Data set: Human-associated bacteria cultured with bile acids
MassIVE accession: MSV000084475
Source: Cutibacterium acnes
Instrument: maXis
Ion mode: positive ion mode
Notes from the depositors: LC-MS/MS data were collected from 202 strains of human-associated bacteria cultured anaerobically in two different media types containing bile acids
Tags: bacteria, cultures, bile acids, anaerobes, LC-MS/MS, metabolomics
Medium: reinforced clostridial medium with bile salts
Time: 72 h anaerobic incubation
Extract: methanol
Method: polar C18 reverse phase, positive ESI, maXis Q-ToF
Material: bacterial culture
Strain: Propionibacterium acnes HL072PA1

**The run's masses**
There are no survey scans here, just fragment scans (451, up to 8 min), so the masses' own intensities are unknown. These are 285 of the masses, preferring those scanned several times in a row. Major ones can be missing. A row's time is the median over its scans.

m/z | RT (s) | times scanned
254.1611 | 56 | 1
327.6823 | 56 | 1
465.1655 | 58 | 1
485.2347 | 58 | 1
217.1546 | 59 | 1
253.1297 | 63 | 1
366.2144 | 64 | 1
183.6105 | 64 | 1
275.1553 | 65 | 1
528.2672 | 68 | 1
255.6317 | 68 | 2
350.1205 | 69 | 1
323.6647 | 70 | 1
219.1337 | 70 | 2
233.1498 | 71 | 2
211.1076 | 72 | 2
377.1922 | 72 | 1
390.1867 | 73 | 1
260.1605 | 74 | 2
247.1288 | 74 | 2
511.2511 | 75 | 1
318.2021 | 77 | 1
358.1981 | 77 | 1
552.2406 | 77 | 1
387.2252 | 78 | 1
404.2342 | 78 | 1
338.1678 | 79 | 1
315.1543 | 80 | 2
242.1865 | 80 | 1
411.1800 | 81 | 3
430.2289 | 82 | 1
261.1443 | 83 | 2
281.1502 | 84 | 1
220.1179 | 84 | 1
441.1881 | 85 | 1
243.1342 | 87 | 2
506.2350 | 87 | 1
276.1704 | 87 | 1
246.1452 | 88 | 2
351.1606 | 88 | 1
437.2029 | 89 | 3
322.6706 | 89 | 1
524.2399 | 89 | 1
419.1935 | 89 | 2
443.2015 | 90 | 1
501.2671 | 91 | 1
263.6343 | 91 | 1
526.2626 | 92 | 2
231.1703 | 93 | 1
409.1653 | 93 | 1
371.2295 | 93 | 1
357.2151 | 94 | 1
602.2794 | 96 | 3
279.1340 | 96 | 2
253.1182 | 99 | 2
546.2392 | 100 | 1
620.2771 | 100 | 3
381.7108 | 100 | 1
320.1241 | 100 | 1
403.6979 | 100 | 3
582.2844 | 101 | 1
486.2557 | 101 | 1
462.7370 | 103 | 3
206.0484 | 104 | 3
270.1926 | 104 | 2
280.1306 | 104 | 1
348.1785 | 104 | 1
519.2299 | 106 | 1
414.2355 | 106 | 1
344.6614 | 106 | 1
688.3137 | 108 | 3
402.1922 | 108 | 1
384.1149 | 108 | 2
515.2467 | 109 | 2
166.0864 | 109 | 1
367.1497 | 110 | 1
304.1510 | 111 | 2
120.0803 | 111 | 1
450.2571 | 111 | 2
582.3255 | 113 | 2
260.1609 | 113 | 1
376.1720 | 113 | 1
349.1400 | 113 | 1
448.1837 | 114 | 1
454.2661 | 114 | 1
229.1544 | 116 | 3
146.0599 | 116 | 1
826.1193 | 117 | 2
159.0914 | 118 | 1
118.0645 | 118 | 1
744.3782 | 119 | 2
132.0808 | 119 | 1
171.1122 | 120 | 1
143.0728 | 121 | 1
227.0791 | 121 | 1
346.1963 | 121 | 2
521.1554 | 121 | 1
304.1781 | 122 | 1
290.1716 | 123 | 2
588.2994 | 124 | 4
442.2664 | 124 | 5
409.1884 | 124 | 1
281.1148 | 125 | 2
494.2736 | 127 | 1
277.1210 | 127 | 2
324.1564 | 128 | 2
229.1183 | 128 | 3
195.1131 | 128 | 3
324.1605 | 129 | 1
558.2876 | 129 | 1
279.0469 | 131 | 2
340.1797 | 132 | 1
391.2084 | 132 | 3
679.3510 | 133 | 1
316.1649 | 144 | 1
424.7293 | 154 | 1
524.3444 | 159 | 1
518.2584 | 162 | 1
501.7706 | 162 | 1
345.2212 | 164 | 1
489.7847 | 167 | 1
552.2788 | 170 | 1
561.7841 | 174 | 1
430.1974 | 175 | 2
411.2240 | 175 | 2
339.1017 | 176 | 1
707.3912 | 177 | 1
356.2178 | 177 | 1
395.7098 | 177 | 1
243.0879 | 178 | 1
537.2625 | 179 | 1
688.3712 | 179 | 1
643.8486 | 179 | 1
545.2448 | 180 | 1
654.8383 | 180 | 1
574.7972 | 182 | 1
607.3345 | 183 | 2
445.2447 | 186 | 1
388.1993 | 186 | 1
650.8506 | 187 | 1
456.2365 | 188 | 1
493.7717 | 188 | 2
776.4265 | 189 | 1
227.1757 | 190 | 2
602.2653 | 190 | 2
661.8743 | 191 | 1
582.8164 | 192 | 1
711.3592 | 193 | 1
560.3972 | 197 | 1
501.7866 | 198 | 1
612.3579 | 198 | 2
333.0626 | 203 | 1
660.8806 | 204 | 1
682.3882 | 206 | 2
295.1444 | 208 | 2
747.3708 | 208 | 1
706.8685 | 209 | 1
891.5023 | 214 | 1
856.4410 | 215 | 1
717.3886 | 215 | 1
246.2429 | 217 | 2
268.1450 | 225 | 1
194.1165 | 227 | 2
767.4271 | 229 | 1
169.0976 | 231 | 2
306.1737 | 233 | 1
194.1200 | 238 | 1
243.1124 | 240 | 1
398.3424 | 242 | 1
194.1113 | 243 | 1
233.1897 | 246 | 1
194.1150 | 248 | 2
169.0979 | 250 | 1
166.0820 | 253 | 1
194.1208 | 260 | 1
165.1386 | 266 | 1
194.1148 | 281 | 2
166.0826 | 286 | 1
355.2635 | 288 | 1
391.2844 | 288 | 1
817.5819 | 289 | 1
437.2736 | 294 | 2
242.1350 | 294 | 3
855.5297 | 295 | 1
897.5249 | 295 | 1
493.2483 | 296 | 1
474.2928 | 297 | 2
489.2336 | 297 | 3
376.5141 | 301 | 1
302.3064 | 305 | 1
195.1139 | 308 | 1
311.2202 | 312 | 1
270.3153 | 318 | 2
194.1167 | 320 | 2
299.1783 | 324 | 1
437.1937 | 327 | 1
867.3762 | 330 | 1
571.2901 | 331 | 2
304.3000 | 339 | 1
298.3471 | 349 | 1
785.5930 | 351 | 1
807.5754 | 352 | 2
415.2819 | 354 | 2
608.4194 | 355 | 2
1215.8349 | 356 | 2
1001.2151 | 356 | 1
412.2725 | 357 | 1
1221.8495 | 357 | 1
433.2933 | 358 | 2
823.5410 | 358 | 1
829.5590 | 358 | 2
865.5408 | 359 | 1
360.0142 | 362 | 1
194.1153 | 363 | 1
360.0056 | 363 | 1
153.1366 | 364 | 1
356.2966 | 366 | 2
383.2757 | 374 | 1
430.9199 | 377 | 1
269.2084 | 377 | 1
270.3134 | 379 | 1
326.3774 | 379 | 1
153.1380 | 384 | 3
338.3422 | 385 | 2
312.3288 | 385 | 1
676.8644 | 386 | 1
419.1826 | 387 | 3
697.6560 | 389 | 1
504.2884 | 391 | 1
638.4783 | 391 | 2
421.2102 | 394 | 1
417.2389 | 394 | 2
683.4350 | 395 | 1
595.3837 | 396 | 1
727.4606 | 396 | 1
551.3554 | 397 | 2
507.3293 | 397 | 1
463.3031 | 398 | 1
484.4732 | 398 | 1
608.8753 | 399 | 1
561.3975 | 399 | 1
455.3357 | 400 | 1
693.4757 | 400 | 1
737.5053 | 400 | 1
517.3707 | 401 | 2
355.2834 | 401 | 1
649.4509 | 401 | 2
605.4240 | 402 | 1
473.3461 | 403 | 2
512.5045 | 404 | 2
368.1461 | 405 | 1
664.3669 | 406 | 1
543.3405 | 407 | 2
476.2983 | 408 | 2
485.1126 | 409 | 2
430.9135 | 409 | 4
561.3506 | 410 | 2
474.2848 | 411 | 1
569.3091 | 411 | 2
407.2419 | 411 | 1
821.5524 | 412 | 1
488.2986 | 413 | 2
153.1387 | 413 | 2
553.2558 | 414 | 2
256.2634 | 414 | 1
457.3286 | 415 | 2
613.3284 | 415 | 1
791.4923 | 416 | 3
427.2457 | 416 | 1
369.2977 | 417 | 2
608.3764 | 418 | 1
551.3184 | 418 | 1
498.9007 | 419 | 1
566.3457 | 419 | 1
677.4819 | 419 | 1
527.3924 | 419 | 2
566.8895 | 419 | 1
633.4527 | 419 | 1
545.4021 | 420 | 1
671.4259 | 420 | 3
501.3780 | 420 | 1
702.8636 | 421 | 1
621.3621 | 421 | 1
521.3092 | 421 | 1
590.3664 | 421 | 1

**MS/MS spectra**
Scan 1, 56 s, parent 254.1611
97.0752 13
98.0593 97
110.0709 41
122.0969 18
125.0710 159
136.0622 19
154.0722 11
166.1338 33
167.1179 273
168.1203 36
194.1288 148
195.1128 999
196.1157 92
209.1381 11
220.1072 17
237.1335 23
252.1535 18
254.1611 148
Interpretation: Tentatively Verpacamide A, NC(N)=NCCCC1NC(=O)C2CCCN2C1=O or a related isomer (C11H19N5O2, [M+H]+). Estimated probability 0.59.
Peaks: 98.0593 C5H8NO+; 110.0709 C5H8N3+; 125.0710 C6H9N2O+; 167.1179 C9H15N2O+; 194.1288 C10H16N3O+; 195.1128 C10H15N2O2+; 254.1611 precursor

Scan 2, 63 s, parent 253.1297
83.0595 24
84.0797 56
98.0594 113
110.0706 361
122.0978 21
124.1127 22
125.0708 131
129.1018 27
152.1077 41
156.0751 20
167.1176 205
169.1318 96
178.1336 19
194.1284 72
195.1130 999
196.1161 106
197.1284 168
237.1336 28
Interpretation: Tentatively Pro-His, O=C(O)C(Cc1cnc[nH]1)NC(=O)C1CCCN1 or a related isomer (C11H16N4O3, [M+H]+). Estimated probability 0.51. Class: Carboxylic acids and derivatives.
Chance of each structure for C11H16N4O3 [M+H]+: Pro-His, O=C(O)C(Cc1cnc[nH]1)NC(=O)C1CCCN1, p=0.39; Histidylproline, NC(Cc1c[nH]cn1)C(=O)N1CCCC1C(=O)O, p=0.06; other, p=0.55
Peaks: 98.0594 C5H8NO+; 110.0706 C5H8N3+; 125.0708 C6H9N2O+; 152.1077 C9H14NO+; 167.1176 C9H15N2O+; 194.1284 C10H16N3O+; 195.1130 C10H15N2O2+; 197.1284 C10H17N2O2+

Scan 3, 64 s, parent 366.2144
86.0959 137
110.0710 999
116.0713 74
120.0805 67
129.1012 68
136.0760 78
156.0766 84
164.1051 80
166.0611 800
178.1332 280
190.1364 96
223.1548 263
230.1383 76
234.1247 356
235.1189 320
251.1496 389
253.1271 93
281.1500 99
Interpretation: Tentatively CCC(C)C(N)C(=O)NC(Cc1cnc[nH]1)C(=O)N1CCCC1C(=O)O or a related isomer (C17H27N5O4, [M+H]+). Estimated probability 0.52.
Peaks: 86.0959 C5H12N+; 110.0710 C5H8N3+; 116.0713 C5H10NO2+; 120.0805 C8H10N+; 136.0760 C8H10NO+; 156.0766 C6H10N3O2+; 166.0611 C7H8N3O2+; 178.1332 C10H16N3+; 223.1548 C11H19N4O+; 230.1383 C11H20NO4+; 235.1189 C11H15N4O2+; 251.1496 C12H19N4O2+; 281.1500 C14H21N2O4+

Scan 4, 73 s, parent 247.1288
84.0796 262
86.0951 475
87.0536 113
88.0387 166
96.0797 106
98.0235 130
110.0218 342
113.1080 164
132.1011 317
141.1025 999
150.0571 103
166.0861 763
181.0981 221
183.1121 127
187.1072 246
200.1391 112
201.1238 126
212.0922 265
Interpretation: Tentatively aspartylleucine, CC(C)CC(NC(=O)C(N)CC(=O)O)C(=O)O or a related isomer (C10H18N2O5, [M+H]+). Estimated probability 0.58. Class: Carboxylic acids and derivatives.
Peaks: 88.0387 C3H6NO2+; 98.0235 C4H4NO2+; 113.1080 C6H13N2+; 132.1011 C6H14NO2+; 141.1025 C7H13N2O+; 166.0861 C9H12NO2+; 181.0981 C9H13N2O2+; 183.1121 C9H15N2O2+; 187.1072 C8H15N2O3+; 201.1238 C9H17N2O3+; 212.0922 C10H14NO4+

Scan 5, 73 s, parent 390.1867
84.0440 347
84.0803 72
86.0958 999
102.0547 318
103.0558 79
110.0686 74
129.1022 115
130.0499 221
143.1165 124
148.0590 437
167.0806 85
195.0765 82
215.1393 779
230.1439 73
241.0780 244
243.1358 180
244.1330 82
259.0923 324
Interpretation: Tentatively Leu-Glu-Glu, CC(C)CC(N)C(=O)NC(CCC(=O)O)C(=O)NC(CCC(=O)O)C(=O)O or a related isomer (C16H27N3O8, [M+H]+). Estimated probability 0.52. Class: Polypeptides.
Chance of each structure for C16H27N3O8 [M+H]+: Leu-Glu-Glu, CC(C)CC(N)C(=O)NC(CCC(=O)O)C(=O)NC(CCC(=O)O)C(=O)O, p=0.40; Ile-Glu-Glu, CCC(C)C(N)C(=O)NC(CCC(=O)O)C(=O)NC(CCC(=O)O)C(=O)O, p=0.06; other, p=0.54
Peaks: 84.0440 C4H6NO+; 84.0803 C5H10N+; 86.0958 C5H12N+; 102.0547 C4H8NO2+; 129.1022 C6H13N2O+; 130.0499 C5H8NO3+; 167.0806 C8H11N2O2+; 195.0765 C9H11N2O3+; 215.1393 C10H19N2O3+; 243.1358 C14H17N3O+•; 244.1330 C15H18NO2+; 259.0923 C10H15N2O6+

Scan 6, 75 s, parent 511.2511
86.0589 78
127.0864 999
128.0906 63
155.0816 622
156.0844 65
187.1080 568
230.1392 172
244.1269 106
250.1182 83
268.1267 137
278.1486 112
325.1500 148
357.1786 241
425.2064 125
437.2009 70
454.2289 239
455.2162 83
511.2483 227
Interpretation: Tentatively CC(NC(=O)C1CCCN1C(=O)CNC(=O)C1CC(O)CN1C(=O)C1CCCN1C(=O)CN)C(=O)O or a related isomer (C22H34N6O8, [M+H]+). Estimated probability 0.69. Class: Polypeptides.
Peaks: 127.0864 C6H11N2O+; 155.0816 C7H11N2O2+; 187.1080 C8H15N2O3+; 244.1269 C8H16N6O3+•; 250.1182 C12H16N3O3+; 325.1500 C14H21N4O5+; 437.2009 C20H29N4O7+; 454.2289 C20H32N5O7+; 455.2162 C20H31N4O8+; 511.2483 precursor

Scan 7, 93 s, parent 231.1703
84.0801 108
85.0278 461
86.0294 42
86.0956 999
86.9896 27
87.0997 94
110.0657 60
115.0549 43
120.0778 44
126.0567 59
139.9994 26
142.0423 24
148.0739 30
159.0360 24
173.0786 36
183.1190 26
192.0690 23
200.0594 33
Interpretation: Tentatively ValylIsoleucine, CCC(C)C(NC(=O)C(N)C(C)C)C(=O)O or a related isomer (C11H22N2O3, [M+H]+). Estimated probability 0.57. Class: Carboxylic acids and derivatives.
Peaks: 84.0801 C5H10N+; 85.0278 C4H5O2+; 86.0956 C5H12N+; 115.0549 C9H7+

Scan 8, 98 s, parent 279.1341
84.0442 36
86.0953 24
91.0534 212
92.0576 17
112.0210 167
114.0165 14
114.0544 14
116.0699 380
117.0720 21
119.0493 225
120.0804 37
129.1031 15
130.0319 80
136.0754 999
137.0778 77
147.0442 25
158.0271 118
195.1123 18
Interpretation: Tentative: tyrosyl-proline (C14H18N2O4, [M+H]+), NC(Cc1ccc(O)cc1)C(=O)N1CCCC1C(=O)O, or a close isomer. Class: Carboxylic acids and derivatives.
Peaks: 84.0442 C4H6NO+; 91.0534 C7H7+; 114.0544 C5H8NO2+; 116.0699 C5H10NO2+; 119.0493 C8H7O+; 120.0804 C8H10N+; 136.0754 C8H10NO+; 147.0442 C9H7O2+

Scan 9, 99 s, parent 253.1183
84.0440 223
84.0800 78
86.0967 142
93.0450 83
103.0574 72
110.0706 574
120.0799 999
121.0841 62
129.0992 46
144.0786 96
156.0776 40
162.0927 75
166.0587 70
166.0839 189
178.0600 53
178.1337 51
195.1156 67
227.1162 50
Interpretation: Likely Ser-phe, NC(CO)C(=O)NC(Cc1ccccc1)C(=O)O or a close isomer (C12H16N2O4, [M+H]+). Estimated probability 0.70. Class: Carboxylic acids and derivatives.
Chance of each structure for C12H16N2O4 [M+H]+: Ser-phe, NC(CO)C(=O)NC(Cc1ccccc1)C(=O)O, p=0.27; H-Phe-Ser-OH, NC(Cc1ccccc1)C(=O)NC(CO)C(=O)O, p=0.05; other, p=0.68
Peaks: 84.0440 C4H6NO+; 84.0800 C5H10N+; 86.0967 C5H12N+; 93.0450 C5H5N2+; 120.0799 C8H10N+

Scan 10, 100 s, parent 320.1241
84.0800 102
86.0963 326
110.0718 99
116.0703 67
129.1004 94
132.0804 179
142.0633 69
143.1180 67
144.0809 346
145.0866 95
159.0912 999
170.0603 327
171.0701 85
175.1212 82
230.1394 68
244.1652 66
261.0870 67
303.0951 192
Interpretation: Likely Tryptophyl-Aspartate, NC(Cc1c[nH]c2ccccc12)C(=O)NC(CC(=O)O)C(=O)O or a close isomer (C15H17N3O5, [M+H]+). Estimated probability 0.72. Class: Carboxylic acids and derivatives.
Peaks: 84.0800 C5H10N+; 86.0963 C5H12N+; 110.0718 C5H8N3+; 116.0703 C5H10NO2+; 132.0804 C9H10N+; 144.0809 C10H10N+; 159.0912 C10H11N2+; 170.0603 C11H8NO+; 261.0870 C13H13N2O4+

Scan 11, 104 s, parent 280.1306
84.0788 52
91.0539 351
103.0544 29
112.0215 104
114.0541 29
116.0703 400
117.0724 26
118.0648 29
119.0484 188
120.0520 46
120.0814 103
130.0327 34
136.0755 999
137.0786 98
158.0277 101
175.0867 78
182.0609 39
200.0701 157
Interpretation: Tentatively asparaginyl-phenylalanine, NC(=O)CC(N)C(=O)NC(Cc1ccccc1)C(=O)O or a related isomer (C13H17N3O4, [M+H]+). Estimated probability 0.52. Class: Carboxylic acids and derivatives.
Peaks: 91.0539 C7H7+; 116.0703 C5H10NO2+; 119.0484 C8H7O+; 120.0814 C8H10N+; 136.0755 C8H10NO+; 175.0867 C10H11N2O+; 200.0701 C12H10NO2+

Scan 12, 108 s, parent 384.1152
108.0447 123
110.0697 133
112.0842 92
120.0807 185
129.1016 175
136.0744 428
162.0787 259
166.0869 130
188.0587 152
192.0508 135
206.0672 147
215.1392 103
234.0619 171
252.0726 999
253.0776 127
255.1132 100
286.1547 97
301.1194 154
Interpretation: [M+H]+ of C14H17N5O8, probably S-N6-succinyladenosine, O=C(O)CC(Nc1ncnc2c1ncn2C1OC(CO)C(O)C1O)C(=O)O. Estimated probability 0.78.
Chance of each structure for C14H17N5O8 [M+H]+: S-N6-succinyladenosine, O=C(O)CC(Nc1ncnc2c1ncn2C1OC(CO)C(O)C1O)C(=O)O, p=0.78; other, p=0.22
Peaks: 108.0447 C6H6NO+; 120.0807 C8H10N+; 129.1016 C6H13N2O+; 136.0744 C6H8N4+•; 162.0787 C9H10N2O+•; 166.0869 C9H12NO2+; 188.0587 C10H8N2O2+•; 206.0672 C8H8N5O2+; 252.0726 C9H10N5O4+ (*n1cnc2c(NC(CC(=O)O)C(=O)O)ncnc21)

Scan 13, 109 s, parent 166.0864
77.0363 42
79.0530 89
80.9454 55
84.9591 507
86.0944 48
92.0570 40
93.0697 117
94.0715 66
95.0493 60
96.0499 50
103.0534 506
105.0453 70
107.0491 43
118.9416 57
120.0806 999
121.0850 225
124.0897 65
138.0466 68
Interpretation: [M+H]+ of C9H11NO2, probably Phenylalanine, NC(Cc1ccccc1)C(=O)O. A better scan would help confirm this. Estimated probability 0.78.
Chance of each structure for C9H11NO2 [M+H]+: Phenylalanine, NC(Cc1ccccc1)C(=O)O, p=0.78; other, p=0.22
Peaks: 93.0697 C7H9+ (*Cc1ccccc1); 95.0493 C6H7O+; 103.0534 C8H7+; 107.0491 C7H7O+; 120.0806 C8H10N+ phenylalanine immonium

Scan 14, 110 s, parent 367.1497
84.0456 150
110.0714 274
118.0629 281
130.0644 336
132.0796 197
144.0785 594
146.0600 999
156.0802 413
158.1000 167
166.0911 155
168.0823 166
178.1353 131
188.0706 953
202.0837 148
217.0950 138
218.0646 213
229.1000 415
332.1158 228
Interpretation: Likely 1-beta-D-Glucopyranosyl-L-tryptophan, NC(Cc1cn(C2OC(CO)C(O)C(O)C2O)c2ccccc12)C(=O)O or a close isomer (C17H22N2O7, [M+H]+). Estimated probability 0.81. Class: Nucleoside and nucleotide analogues.
Chance of each structure for C17H22N2O7 [M+H]+: 1-beta-D-Glucopyranosyl-L-tryptophan, NC(Cc1cn(C2OC(CO)C(O)C(O)C2O)c2ccccc12)C(=O)O, p=0.32; Tryptophan 2-C-mannoside, NC(Cc1c(C2OC(CO)C(O)C(O)C2O)[nH]c2ccccc12)C(=O)O, p=0.25; NC(Cc1c[nH]c2ccccc12)C(=O)OC1C(O)OC(CO)C(O)C1O, p=0.05; O=C(O)C(Cc1c[nH]c2ccccc12)NC1OC(CO)C(O)C(O)C1O, p=0.03; other, p=0.35
Peaks: 130.0644 C9H8N+; 146.0600 C9H8NO+; 156.0802 C11H10N+; 178.1353 C12H18O+•; 188.0706 C11H10NO2+; 218.0646 C8H12NO6+

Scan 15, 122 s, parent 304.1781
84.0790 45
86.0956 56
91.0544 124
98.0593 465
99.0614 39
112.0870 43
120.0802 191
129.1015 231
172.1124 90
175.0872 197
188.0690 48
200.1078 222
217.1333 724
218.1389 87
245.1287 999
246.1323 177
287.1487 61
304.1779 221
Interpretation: Likely N=C(N)NCCCC1NC(=O)C(Cc2ccccc2)NC1=O or a close isomer (C15H21N5O2, [M+H]+). Estimated probability 0.73. Class: Carboxylic acids and derivatives.
Peaks: 86.0956 C5H12N+; 91.0544 C7H7+; 98.0593 C5H8NO+; 112.0870 C5H10N3+; 120.0802 C8H10N+; 129.1015 C6H13N2O+; 172.1124 C12H14N+; 175.0872 C10H11N2O+; 200.1078 C13H14NO+; 217.1333 C13H17N2O+; 245.1287 C14H17N2O2+; 287.1487 C15H19N4O2+; 304.1779 precursor

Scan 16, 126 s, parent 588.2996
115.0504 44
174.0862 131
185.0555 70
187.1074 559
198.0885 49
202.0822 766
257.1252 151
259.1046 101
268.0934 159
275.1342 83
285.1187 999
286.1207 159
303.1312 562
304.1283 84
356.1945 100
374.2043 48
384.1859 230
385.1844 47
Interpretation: Likely formula C24H41N7O10 ([M+H]+, ion C24H42N7O10+). Estimated probability 0.94. Class: Carboxylic acids and derivatives.
Peaks: 115.0504 C4H7N2O2+; 185.0555 C7H9N2O4+; 187.1074 C8H15N2O3+; 202.0822 C7H12N3O4+; 257.1252 C10H17N4O4+; 259.1046 C9H15N4O5+; 275.1342 C10H19N4O5+; 304.1283 C15H18N3O4+; 374.2043 C15H28N5O6+

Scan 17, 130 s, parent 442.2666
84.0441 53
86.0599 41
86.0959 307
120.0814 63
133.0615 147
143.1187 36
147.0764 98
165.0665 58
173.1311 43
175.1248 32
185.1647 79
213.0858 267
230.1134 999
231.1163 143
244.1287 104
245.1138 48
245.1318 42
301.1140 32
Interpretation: Likely formula C20H35N5O6 ([M+H]+, ion C20H36N5O6+). Estimated probability 0.95.
Chance of each structure for C20H35N5O6 [M+H]+: CC(C)CC(N)C(=O)NC(C(=O)N1CCCC1C(=O)NC(CC(N)=O)C(=O)O)C(C)C (in silico), p=0.09; CCC(C)C(N)C(=O)NC(C(=O)N1CCCC1C(=O)NC(CC(N)=O)C(=O)O)C(C)C (in silico), p=0.06; other, p=0.85
Peaks: 84.0441 C4H6NO+; 86.0599 C4H8NO+; 86.0959 C5H12N+; 120.0814 C8H10N+; 133.0615 C4H9N2O3+; 147.0764 C5H11N2O3+; 165.0665 C8H9N2O2+; 185.1647 C10H21N2O+; 230.1134 C9H16N3O4+; 244.1287 C10H18N3O4+; 245.1138 C10H17N2O5+

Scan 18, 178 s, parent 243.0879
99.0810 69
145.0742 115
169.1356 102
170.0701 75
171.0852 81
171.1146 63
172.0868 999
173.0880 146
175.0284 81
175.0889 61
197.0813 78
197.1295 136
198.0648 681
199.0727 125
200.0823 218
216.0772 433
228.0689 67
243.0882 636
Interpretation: [M+H]+ of C12H10N4O2, probably lumichrome, Cc1cc2nc3[nH]c(=O)[nH]c(=O)c3nc2cc1C. A better scan would help confirm this. Estimated probability 0.83.
Chance of each structure for C12H10N4O2 [M+H]+: lumichrome, Cc1cc2nc3[nH]c(=O)[nH]c(=O)c3nc2cc1C, p=0.83; other, p=0.17
Peaks: 172.0868 C10H10N3+; 197.0813 C11H9N4+; 200.0823 C11H10N3O+; 216.0772 C11H10N3O2+; 243.0882 precursor

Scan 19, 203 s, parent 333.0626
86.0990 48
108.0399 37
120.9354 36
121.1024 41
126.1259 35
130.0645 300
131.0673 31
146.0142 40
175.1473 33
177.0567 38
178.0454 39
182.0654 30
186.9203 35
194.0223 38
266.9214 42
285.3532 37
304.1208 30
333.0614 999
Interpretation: [M+Na]+ of C12H14N4O4S; best candidate, uncertain: Sulfadimethoxine, COc1cc(NS(=O)(=O)c2ccc(N)cc2)nc(OC)n1. Another ion of the same compound would help confirm this. Estimated probability 0.50.
Peaks: 130.0645 C9H8N+; 333.0614 precursor

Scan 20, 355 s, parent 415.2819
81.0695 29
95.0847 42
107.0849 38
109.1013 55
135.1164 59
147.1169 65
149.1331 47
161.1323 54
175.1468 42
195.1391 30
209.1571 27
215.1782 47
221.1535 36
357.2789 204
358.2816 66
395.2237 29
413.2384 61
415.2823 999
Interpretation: ChenoDeoxyCholic acid, CC(CCC(=O)O)C1CCC2C3C(O)CC4CC(O)CCC4(C)C3CCC12C or a close isomer (C24H40O4, [M+Na]+). Estimated probability 0.93. Class: Steroids and steroid derivatives.
Peaks: 81.0695 C6H9+; 95.0847 C7H11+; 107.0849 C8H11+; 109.1013 C8H13+; 135.1164 C10H15+; 147.1169 C11H15+; 149.1331 C11H17+; 161.1323 C12H17+; 195.1391 C12H19O2+; 221.1535 C14H21O2+; 357.2789 C24H37O2+; 415.2823 precursor

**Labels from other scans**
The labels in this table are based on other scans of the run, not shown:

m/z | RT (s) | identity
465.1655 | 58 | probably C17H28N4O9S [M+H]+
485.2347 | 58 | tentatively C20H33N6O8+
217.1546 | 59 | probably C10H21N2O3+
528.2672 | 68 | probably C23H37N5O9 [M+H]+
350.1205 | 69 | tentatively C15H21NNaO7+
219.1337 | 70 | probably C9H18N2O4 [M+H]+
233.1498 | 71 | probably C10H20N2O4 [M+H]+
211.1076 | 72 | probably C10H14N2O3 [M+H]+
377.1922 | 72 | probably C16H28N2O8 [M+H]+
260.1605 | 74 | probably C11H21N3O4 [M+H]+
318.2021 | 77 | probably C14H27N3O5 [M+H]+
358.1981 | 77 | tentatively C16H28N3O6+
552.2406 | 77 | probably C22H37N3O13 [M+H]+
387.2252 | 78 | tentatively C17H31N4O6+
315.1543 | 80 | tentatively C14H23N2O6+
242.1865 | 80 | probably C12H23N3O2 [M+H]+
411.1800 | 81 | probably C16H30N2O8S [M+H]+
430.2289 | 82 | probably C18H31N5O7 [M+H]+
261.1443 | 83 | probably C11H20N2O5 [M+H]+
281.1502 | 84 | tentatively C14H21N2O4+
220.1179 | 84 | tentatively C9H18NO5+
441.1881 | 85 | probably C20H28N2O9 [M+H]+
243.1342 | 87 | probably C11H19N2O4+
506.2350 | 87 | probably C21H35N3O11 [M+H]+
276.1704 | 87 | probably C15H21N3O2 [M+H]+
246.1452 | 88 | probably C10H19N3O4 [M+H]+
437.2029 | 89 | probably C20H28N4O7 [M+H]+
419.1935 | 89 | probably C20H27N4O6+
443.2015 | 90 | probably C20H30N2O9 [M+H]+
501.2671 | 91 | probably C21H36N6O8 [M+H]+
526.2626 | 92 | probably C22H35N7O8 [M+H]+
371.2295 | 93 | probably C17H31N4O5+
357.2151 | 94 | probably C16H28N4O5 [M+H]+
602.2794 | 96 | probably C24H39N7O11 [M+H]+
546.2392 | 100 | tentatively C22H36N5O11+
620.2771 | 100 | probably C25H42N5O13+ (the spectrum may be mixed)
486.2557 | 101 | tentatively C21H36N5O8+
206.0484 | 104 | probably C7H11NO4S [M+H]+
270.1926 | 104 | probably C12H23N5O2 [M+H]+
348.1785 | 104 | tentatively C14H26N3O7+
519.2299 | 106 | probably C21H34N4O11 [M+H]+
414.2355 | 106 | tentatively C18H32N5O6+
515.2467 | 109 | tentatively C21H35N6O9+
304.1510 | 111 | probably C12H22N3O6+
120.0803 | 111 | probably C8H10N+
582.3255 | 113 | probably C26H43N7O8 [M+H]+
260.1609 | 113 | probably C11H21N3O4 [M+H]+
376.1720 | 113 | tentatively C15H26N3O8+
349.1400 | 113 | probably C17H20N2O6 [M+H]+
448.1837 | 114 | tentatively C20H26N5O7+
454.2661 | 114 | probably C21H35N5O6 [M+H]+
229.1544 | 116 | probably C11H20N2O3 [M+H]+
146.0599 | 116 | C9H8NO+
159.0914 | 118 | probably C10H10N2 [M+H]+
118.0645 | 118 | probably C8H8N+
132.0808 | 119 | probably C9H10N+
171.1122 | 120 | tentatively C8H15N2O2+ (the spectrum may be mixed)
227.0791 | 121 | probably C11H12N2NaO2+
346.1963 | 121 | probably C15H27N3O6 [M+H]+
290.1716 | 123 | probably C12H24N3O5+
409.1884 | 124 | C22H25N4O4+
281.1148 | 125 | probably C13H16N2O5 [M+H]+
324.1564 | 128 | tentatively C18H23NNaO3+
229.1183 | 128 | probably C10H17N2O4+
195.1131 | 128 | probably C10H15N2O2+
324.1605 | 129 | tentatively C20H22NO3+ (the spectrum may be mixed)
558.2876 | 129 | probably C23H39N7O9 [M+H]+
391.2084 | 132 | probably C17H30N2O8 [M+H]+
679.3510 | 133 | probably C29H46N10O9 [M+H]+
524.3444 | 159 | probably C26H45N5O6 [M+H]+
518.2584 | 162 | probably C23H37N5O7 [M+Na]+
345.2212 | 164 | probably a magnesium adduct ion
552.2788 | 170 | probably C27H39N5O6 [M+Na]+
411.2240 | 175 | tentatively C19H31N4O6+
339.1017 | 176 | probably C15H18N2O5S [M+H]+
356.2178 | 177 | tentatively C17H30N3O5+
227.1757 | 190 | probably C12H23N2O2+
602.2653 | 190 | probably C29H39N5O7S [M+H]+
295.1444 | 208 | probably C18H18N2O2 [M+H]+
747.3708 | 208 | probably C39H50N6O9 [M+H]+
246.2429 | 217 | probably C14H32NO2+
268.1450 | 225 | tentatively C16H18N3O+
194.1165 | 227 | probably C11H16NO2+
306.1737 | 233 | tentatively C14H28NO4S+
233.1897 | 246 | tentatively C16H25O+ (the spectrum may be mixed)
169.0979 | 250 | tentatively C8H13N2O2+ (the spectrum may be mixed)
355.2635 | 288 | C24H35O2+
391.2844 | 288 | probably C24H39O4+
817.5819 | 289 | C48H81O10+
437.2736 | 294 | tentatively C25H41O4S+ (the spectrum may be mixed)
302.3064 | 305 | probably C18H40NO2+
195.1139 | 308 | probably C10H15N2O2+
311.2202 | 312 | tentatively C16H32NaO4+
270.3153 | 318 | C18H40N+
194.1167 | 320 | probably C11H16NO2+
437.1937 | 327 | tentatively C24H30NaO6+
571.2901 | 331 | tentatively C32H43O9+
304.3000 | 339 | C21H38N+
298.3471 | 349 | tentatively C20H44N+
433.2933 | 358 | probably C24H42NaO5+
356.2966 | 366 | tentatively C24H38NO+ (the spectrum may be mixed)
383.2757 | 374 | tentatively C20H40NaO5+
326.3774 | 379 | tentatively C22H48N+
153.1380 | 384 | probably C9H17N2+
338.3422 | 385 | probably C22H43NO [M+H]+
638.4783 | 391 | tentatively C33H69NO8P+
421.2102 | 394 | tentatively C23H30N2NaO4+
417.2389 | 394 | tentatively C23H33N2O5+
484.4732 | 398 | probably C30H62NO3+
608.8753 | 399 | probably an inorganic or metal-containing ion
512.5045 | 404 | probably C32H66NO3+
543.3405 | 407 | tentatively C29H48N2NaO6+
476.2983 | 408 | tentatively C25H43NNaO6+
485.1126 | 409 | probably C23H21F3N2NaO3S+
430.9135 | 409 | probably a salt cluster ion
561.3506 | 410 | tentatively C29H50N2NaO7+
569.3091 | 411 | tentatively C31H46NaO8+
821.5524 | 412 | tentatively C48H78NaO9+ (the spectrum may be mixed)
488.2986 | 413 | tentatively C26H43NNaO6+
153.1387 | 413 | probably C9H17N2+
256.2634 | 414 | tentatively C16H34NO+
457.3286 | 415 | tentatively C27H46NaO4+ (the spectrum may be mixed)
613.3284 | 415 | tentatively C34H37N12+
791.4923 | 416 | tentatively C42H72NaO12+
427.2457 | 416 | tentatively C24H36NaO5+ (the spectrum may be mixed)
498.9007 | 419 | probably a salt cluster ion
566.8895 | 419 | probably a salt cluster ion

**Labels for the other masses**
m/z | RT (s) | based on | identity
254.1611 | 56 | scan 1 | tentatively Verpacamide A or an isomer, C11H19N5O2 [M+H]+
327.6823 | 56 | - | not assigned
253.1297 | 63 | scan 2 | tentatively Pro-His or an isomer, C11H16N4O3 [M+H]+
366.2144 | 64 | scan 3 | tentatively CCC(C)C(N)C(=O)NC(Cc1cnc[nH]1)C(=O)N1CCCC1C(=O)O or an isomer, C17H27N5O4 [M+H]+
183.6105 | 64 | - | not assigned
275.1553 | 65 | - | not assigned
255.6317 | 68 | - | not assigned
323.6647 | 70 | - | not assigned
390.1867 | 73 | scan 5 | tentatively Leu-Glu-Glu or an isomer, C16H27N3O8 [M+H]+
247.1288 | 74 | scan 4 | tentatively aspartylleucine or an isomer, C10H18N2O5 [M+H]+
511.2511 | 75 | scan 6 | tentatively CC(NC(=O)C1CCCN1C(=O)CNC(=O)C1CC(O)CN1C(=O)C1CCCN1C(=O)CN)C(=O)O or an isomer, C22H34N6O8 [M+H]+
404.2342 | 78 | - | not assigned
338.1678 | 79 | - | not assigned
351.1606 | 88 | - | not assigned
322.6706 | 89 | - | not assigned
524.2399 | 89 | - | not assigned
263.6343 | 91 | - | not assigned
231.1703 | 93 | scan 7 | tentatively ValylIsoleucine or an isomer, C11H22N2O3 [M+H]+
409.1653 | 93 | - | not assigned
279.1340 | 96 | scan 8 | tentatively tyrosyl-proline or an isomer, C14H18N2O4 [M+H]+
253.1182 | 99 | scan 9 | likely Ser-phe or an isomer, C12H16N2O4 [M+H]+
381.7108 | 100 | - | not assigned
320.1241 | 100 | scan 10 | likely Tryptophyl-Aspartate or an isomer, C15H17N3O5 [M+H]+
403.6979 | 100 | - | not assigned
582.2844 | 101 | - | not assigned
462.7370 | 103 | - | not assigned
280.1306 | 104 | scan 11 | tentatively asparaginyl-phenylalanine or an isomer, C13H17N3O4 [M+H]+
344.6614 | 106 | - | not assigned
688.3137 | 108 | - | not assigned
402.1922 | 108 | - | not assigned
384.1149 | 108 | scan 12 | likely S-N6-succinyladenosine, C14H17N5O8 [M+H]+
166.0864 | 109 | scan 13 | likely Phenylalanine, C9H11NO2 [M+H]+
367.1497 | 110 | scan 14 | likely 1-beta-D-Glucopyranosyl-L-tryptophan or an isomer, C17H22N2O7 [M+H]+
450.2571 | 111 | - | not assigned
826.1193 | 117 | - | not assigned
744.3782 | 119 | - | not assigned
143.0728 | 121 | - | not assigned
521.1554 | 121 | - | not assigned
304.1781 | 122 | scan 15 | likely N=C(N)NCCCC1NC(=O)C(Cc2ccccc2)NC1=O or an isomer, C15H21N5O2 [M+H]+
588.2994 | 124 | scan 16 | probably C24H41N7O10 [M+H]+
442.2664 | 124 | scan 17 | probably C20H35N5O6 [M+H]+
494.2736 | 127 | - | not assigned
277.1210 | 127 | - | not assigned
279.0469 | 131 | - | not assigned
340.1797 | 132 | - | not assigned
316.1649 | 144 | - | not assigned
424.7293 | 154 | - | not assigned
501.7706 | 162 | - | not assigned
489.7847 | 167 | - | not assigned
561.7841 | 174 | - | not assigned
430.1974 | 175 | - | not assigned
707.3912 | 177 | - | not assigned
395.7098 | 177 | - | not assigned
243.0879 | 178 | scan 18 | likely lumichrome, C12H10N4O2 [M+H]+
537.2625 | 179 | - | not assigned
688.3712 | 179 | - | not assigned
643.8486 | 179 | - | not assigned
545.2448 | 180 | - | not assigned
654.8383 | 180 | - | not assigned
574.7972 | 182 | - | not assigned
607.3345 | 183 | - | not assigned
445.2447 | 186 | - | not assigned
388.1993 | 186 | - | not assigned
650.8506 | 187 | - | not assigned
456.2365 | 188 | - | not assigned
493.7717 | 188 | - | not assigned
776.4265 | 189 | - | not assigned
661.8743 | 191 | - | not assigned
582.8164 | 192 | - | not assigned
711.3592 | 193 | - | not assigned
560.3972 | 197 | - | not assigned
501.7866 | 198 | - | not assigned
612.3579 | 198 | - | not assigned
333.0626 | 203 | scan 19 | tentatively Sulfadimethoxine, C12H14N4O4S [M+Na]+, often an added standard
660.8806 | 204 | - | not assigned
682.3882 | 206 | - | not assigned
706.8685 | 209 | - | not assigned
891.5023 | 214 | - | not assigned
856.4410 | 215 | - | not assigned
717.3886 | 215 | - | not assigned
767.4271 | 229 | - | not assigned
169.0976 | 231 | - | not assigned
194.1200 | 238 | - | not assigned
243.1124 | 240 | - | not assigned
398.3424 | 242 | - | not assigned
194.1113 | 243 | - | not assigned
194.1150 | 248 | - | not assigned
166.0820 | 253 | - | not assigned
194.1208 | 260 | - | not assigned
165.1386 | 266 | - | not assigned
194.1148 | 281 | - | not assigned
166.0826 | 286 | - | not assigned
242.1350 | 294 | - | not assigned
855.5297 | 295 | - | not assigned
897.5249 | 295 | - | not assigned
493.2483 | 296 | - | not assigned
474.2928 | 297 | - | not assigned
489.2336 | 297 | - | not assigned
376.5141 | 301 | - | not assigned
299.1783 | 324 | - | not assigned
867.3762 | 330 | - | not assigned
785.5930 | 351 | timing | probably [2M+H]+ of the molecule that gives 415.2819 (ChenoDeoxyCholic acid or an isomer)
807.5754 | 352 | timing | probably [2M+Na]+ of the molecule that gives 415.2819 (ChenoDeoxyCholic acid or an isomer)
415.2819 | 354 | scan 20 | ChenoDeoxyCholic acid or an isomer, C24H40O4 [M+Na]+
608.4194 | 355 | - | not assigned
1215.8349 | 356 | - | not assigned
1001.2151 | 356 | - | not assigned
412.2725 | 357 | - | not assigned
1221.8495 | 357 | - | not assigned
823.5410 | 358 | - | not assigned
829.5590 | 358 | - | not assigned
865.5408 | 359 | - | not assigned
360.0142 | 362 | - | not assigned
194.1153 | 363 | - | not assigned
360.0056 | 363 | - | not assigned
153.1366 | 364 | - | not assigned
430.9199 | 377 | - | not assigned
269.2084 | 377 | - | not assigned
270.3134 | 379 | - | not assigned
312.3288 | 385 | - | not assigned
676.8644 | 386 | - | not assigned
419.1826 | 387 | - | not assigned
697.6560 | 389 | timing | probably [2M+Na]+ of the molecule that gives 338.3422 (C22H43NO)
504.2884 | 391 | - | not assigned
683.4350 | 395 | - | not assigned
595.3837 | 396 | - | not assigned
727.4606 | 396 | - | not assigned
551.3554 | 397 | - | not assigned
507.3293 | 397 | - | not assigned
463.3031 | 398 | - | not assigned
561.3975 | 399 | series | likely a PEG-type polymer or detergent, one of a series with steps of C2H4O
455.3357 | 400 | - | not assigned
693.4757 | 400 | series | likely a PEG-type polymer or detergent, one of a series with steps of C2H4O
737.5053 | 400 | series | likely a PEG-type polymer or detergent, one of a series with steps of C2H4O
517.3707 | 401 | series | likely a PEG-type polymer or detergent, one of a series with steps of C2H4O
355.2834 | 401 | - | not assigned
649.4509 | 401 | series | likely a PEG-type polymer or detergent, one of a series with steps of C2H4O
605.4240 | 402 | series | likely a PEG-type polymer or detergent, one of a series with steps of C2H4O
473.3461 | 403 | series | likely a PEG-type polymer or detergent, one of a series with steps of C2H4O
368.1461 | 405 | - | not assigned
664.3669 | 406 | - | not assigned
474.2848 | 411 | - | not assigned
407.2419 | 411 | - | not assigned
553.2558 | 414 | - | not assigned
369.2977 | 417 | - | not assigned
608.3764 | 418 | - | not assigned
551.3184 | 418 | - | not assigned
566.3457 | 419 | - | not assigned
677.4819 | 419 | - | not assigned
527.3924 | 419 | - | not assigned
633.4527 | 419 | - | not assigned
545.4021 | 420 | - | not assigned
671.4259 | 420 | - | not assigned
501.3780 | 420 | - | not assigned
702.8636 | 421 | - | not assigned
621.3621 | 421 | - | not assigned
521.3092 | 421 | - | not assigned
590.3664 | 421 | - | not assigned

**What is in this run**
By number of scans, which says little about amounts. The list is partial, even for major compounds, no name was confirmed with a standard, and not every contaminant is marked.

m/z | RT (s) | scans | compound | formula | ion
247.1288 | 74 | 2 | tentatively aspartylleucine or an isomer | C10H18N2O5 | [M+H]+
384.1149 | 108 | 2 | likely S-N6-succinyladenosine | C14H17N5O8 | [M+H]+
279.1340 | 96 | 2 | tentatively tyrosyl-proline or an isomer | C14H18N2O4 | [M+H]+
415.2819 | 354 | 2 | ChenoDeoxyCholic acid or an isomer | C24H40O4 | [M+Na]+
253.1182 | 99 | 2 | likely Ser-phe or an isomer | C12H16N2O4 | [M+H]+
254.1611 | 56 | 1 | tentatively Verpacamide A or an isomer | C11H19N5O2 | [M+H]+
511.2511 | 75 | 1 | tentatively CC(NC(=O)C1CCCN1C(=O)CNC(=O)C1CC(O)CN1C(=O)C1CCCN1C(=O)CN)C(=O)O or an isomer | C22H34N6O8 | [M+H]+
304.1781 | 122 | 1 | likely N=C(N)NCCCC1NC(=O)C(Cc2ccccc2)NC1=O or an isomer | C15H21N5O2 | [M+H]+
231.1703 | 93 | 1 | tentatively ValylIsoleucine or an isomer | C11H22N2O3 | [M+H]+
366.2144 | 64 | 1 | tentatively CCC(C)C(N)C(=O)NC(Cc1cnc[nH]1)C(=O)N1CCCC1C(=O)O or an isomer | C17H27N5O4 | [M+H]+
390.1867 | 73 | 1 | tentatively Leu-Glu-Glu or an isomer | C16H27N3O8 | [M+H]+
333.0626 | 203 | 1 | tentatively Sulfadimethoxine, often an added standard | C12H14N4O4S | [M+Na]+
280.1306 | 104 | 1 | tentatively asparaginyl-phenylalanine or an isomer | C13H17N3O4 | [M+H]+
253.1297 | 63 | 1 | tentatively Pro-His or an isomer | C11H16N4O3 | [M+H]+
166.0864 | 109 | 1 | likely Phenylalanine | C9H11NO2 | [M+H]+
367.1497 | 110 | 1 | likely 1-beta-D-Glucopyranosyl-L-tryptophan or an isomer | C17H22N2O7 | [M+H]+
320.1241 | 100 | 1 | likely Tryptophyl-Aspartate or an isomer | C15H17N3O5 | [M+H]+
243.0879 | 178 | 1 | likely lumichrome | C12H10N4O2 | [M+H]+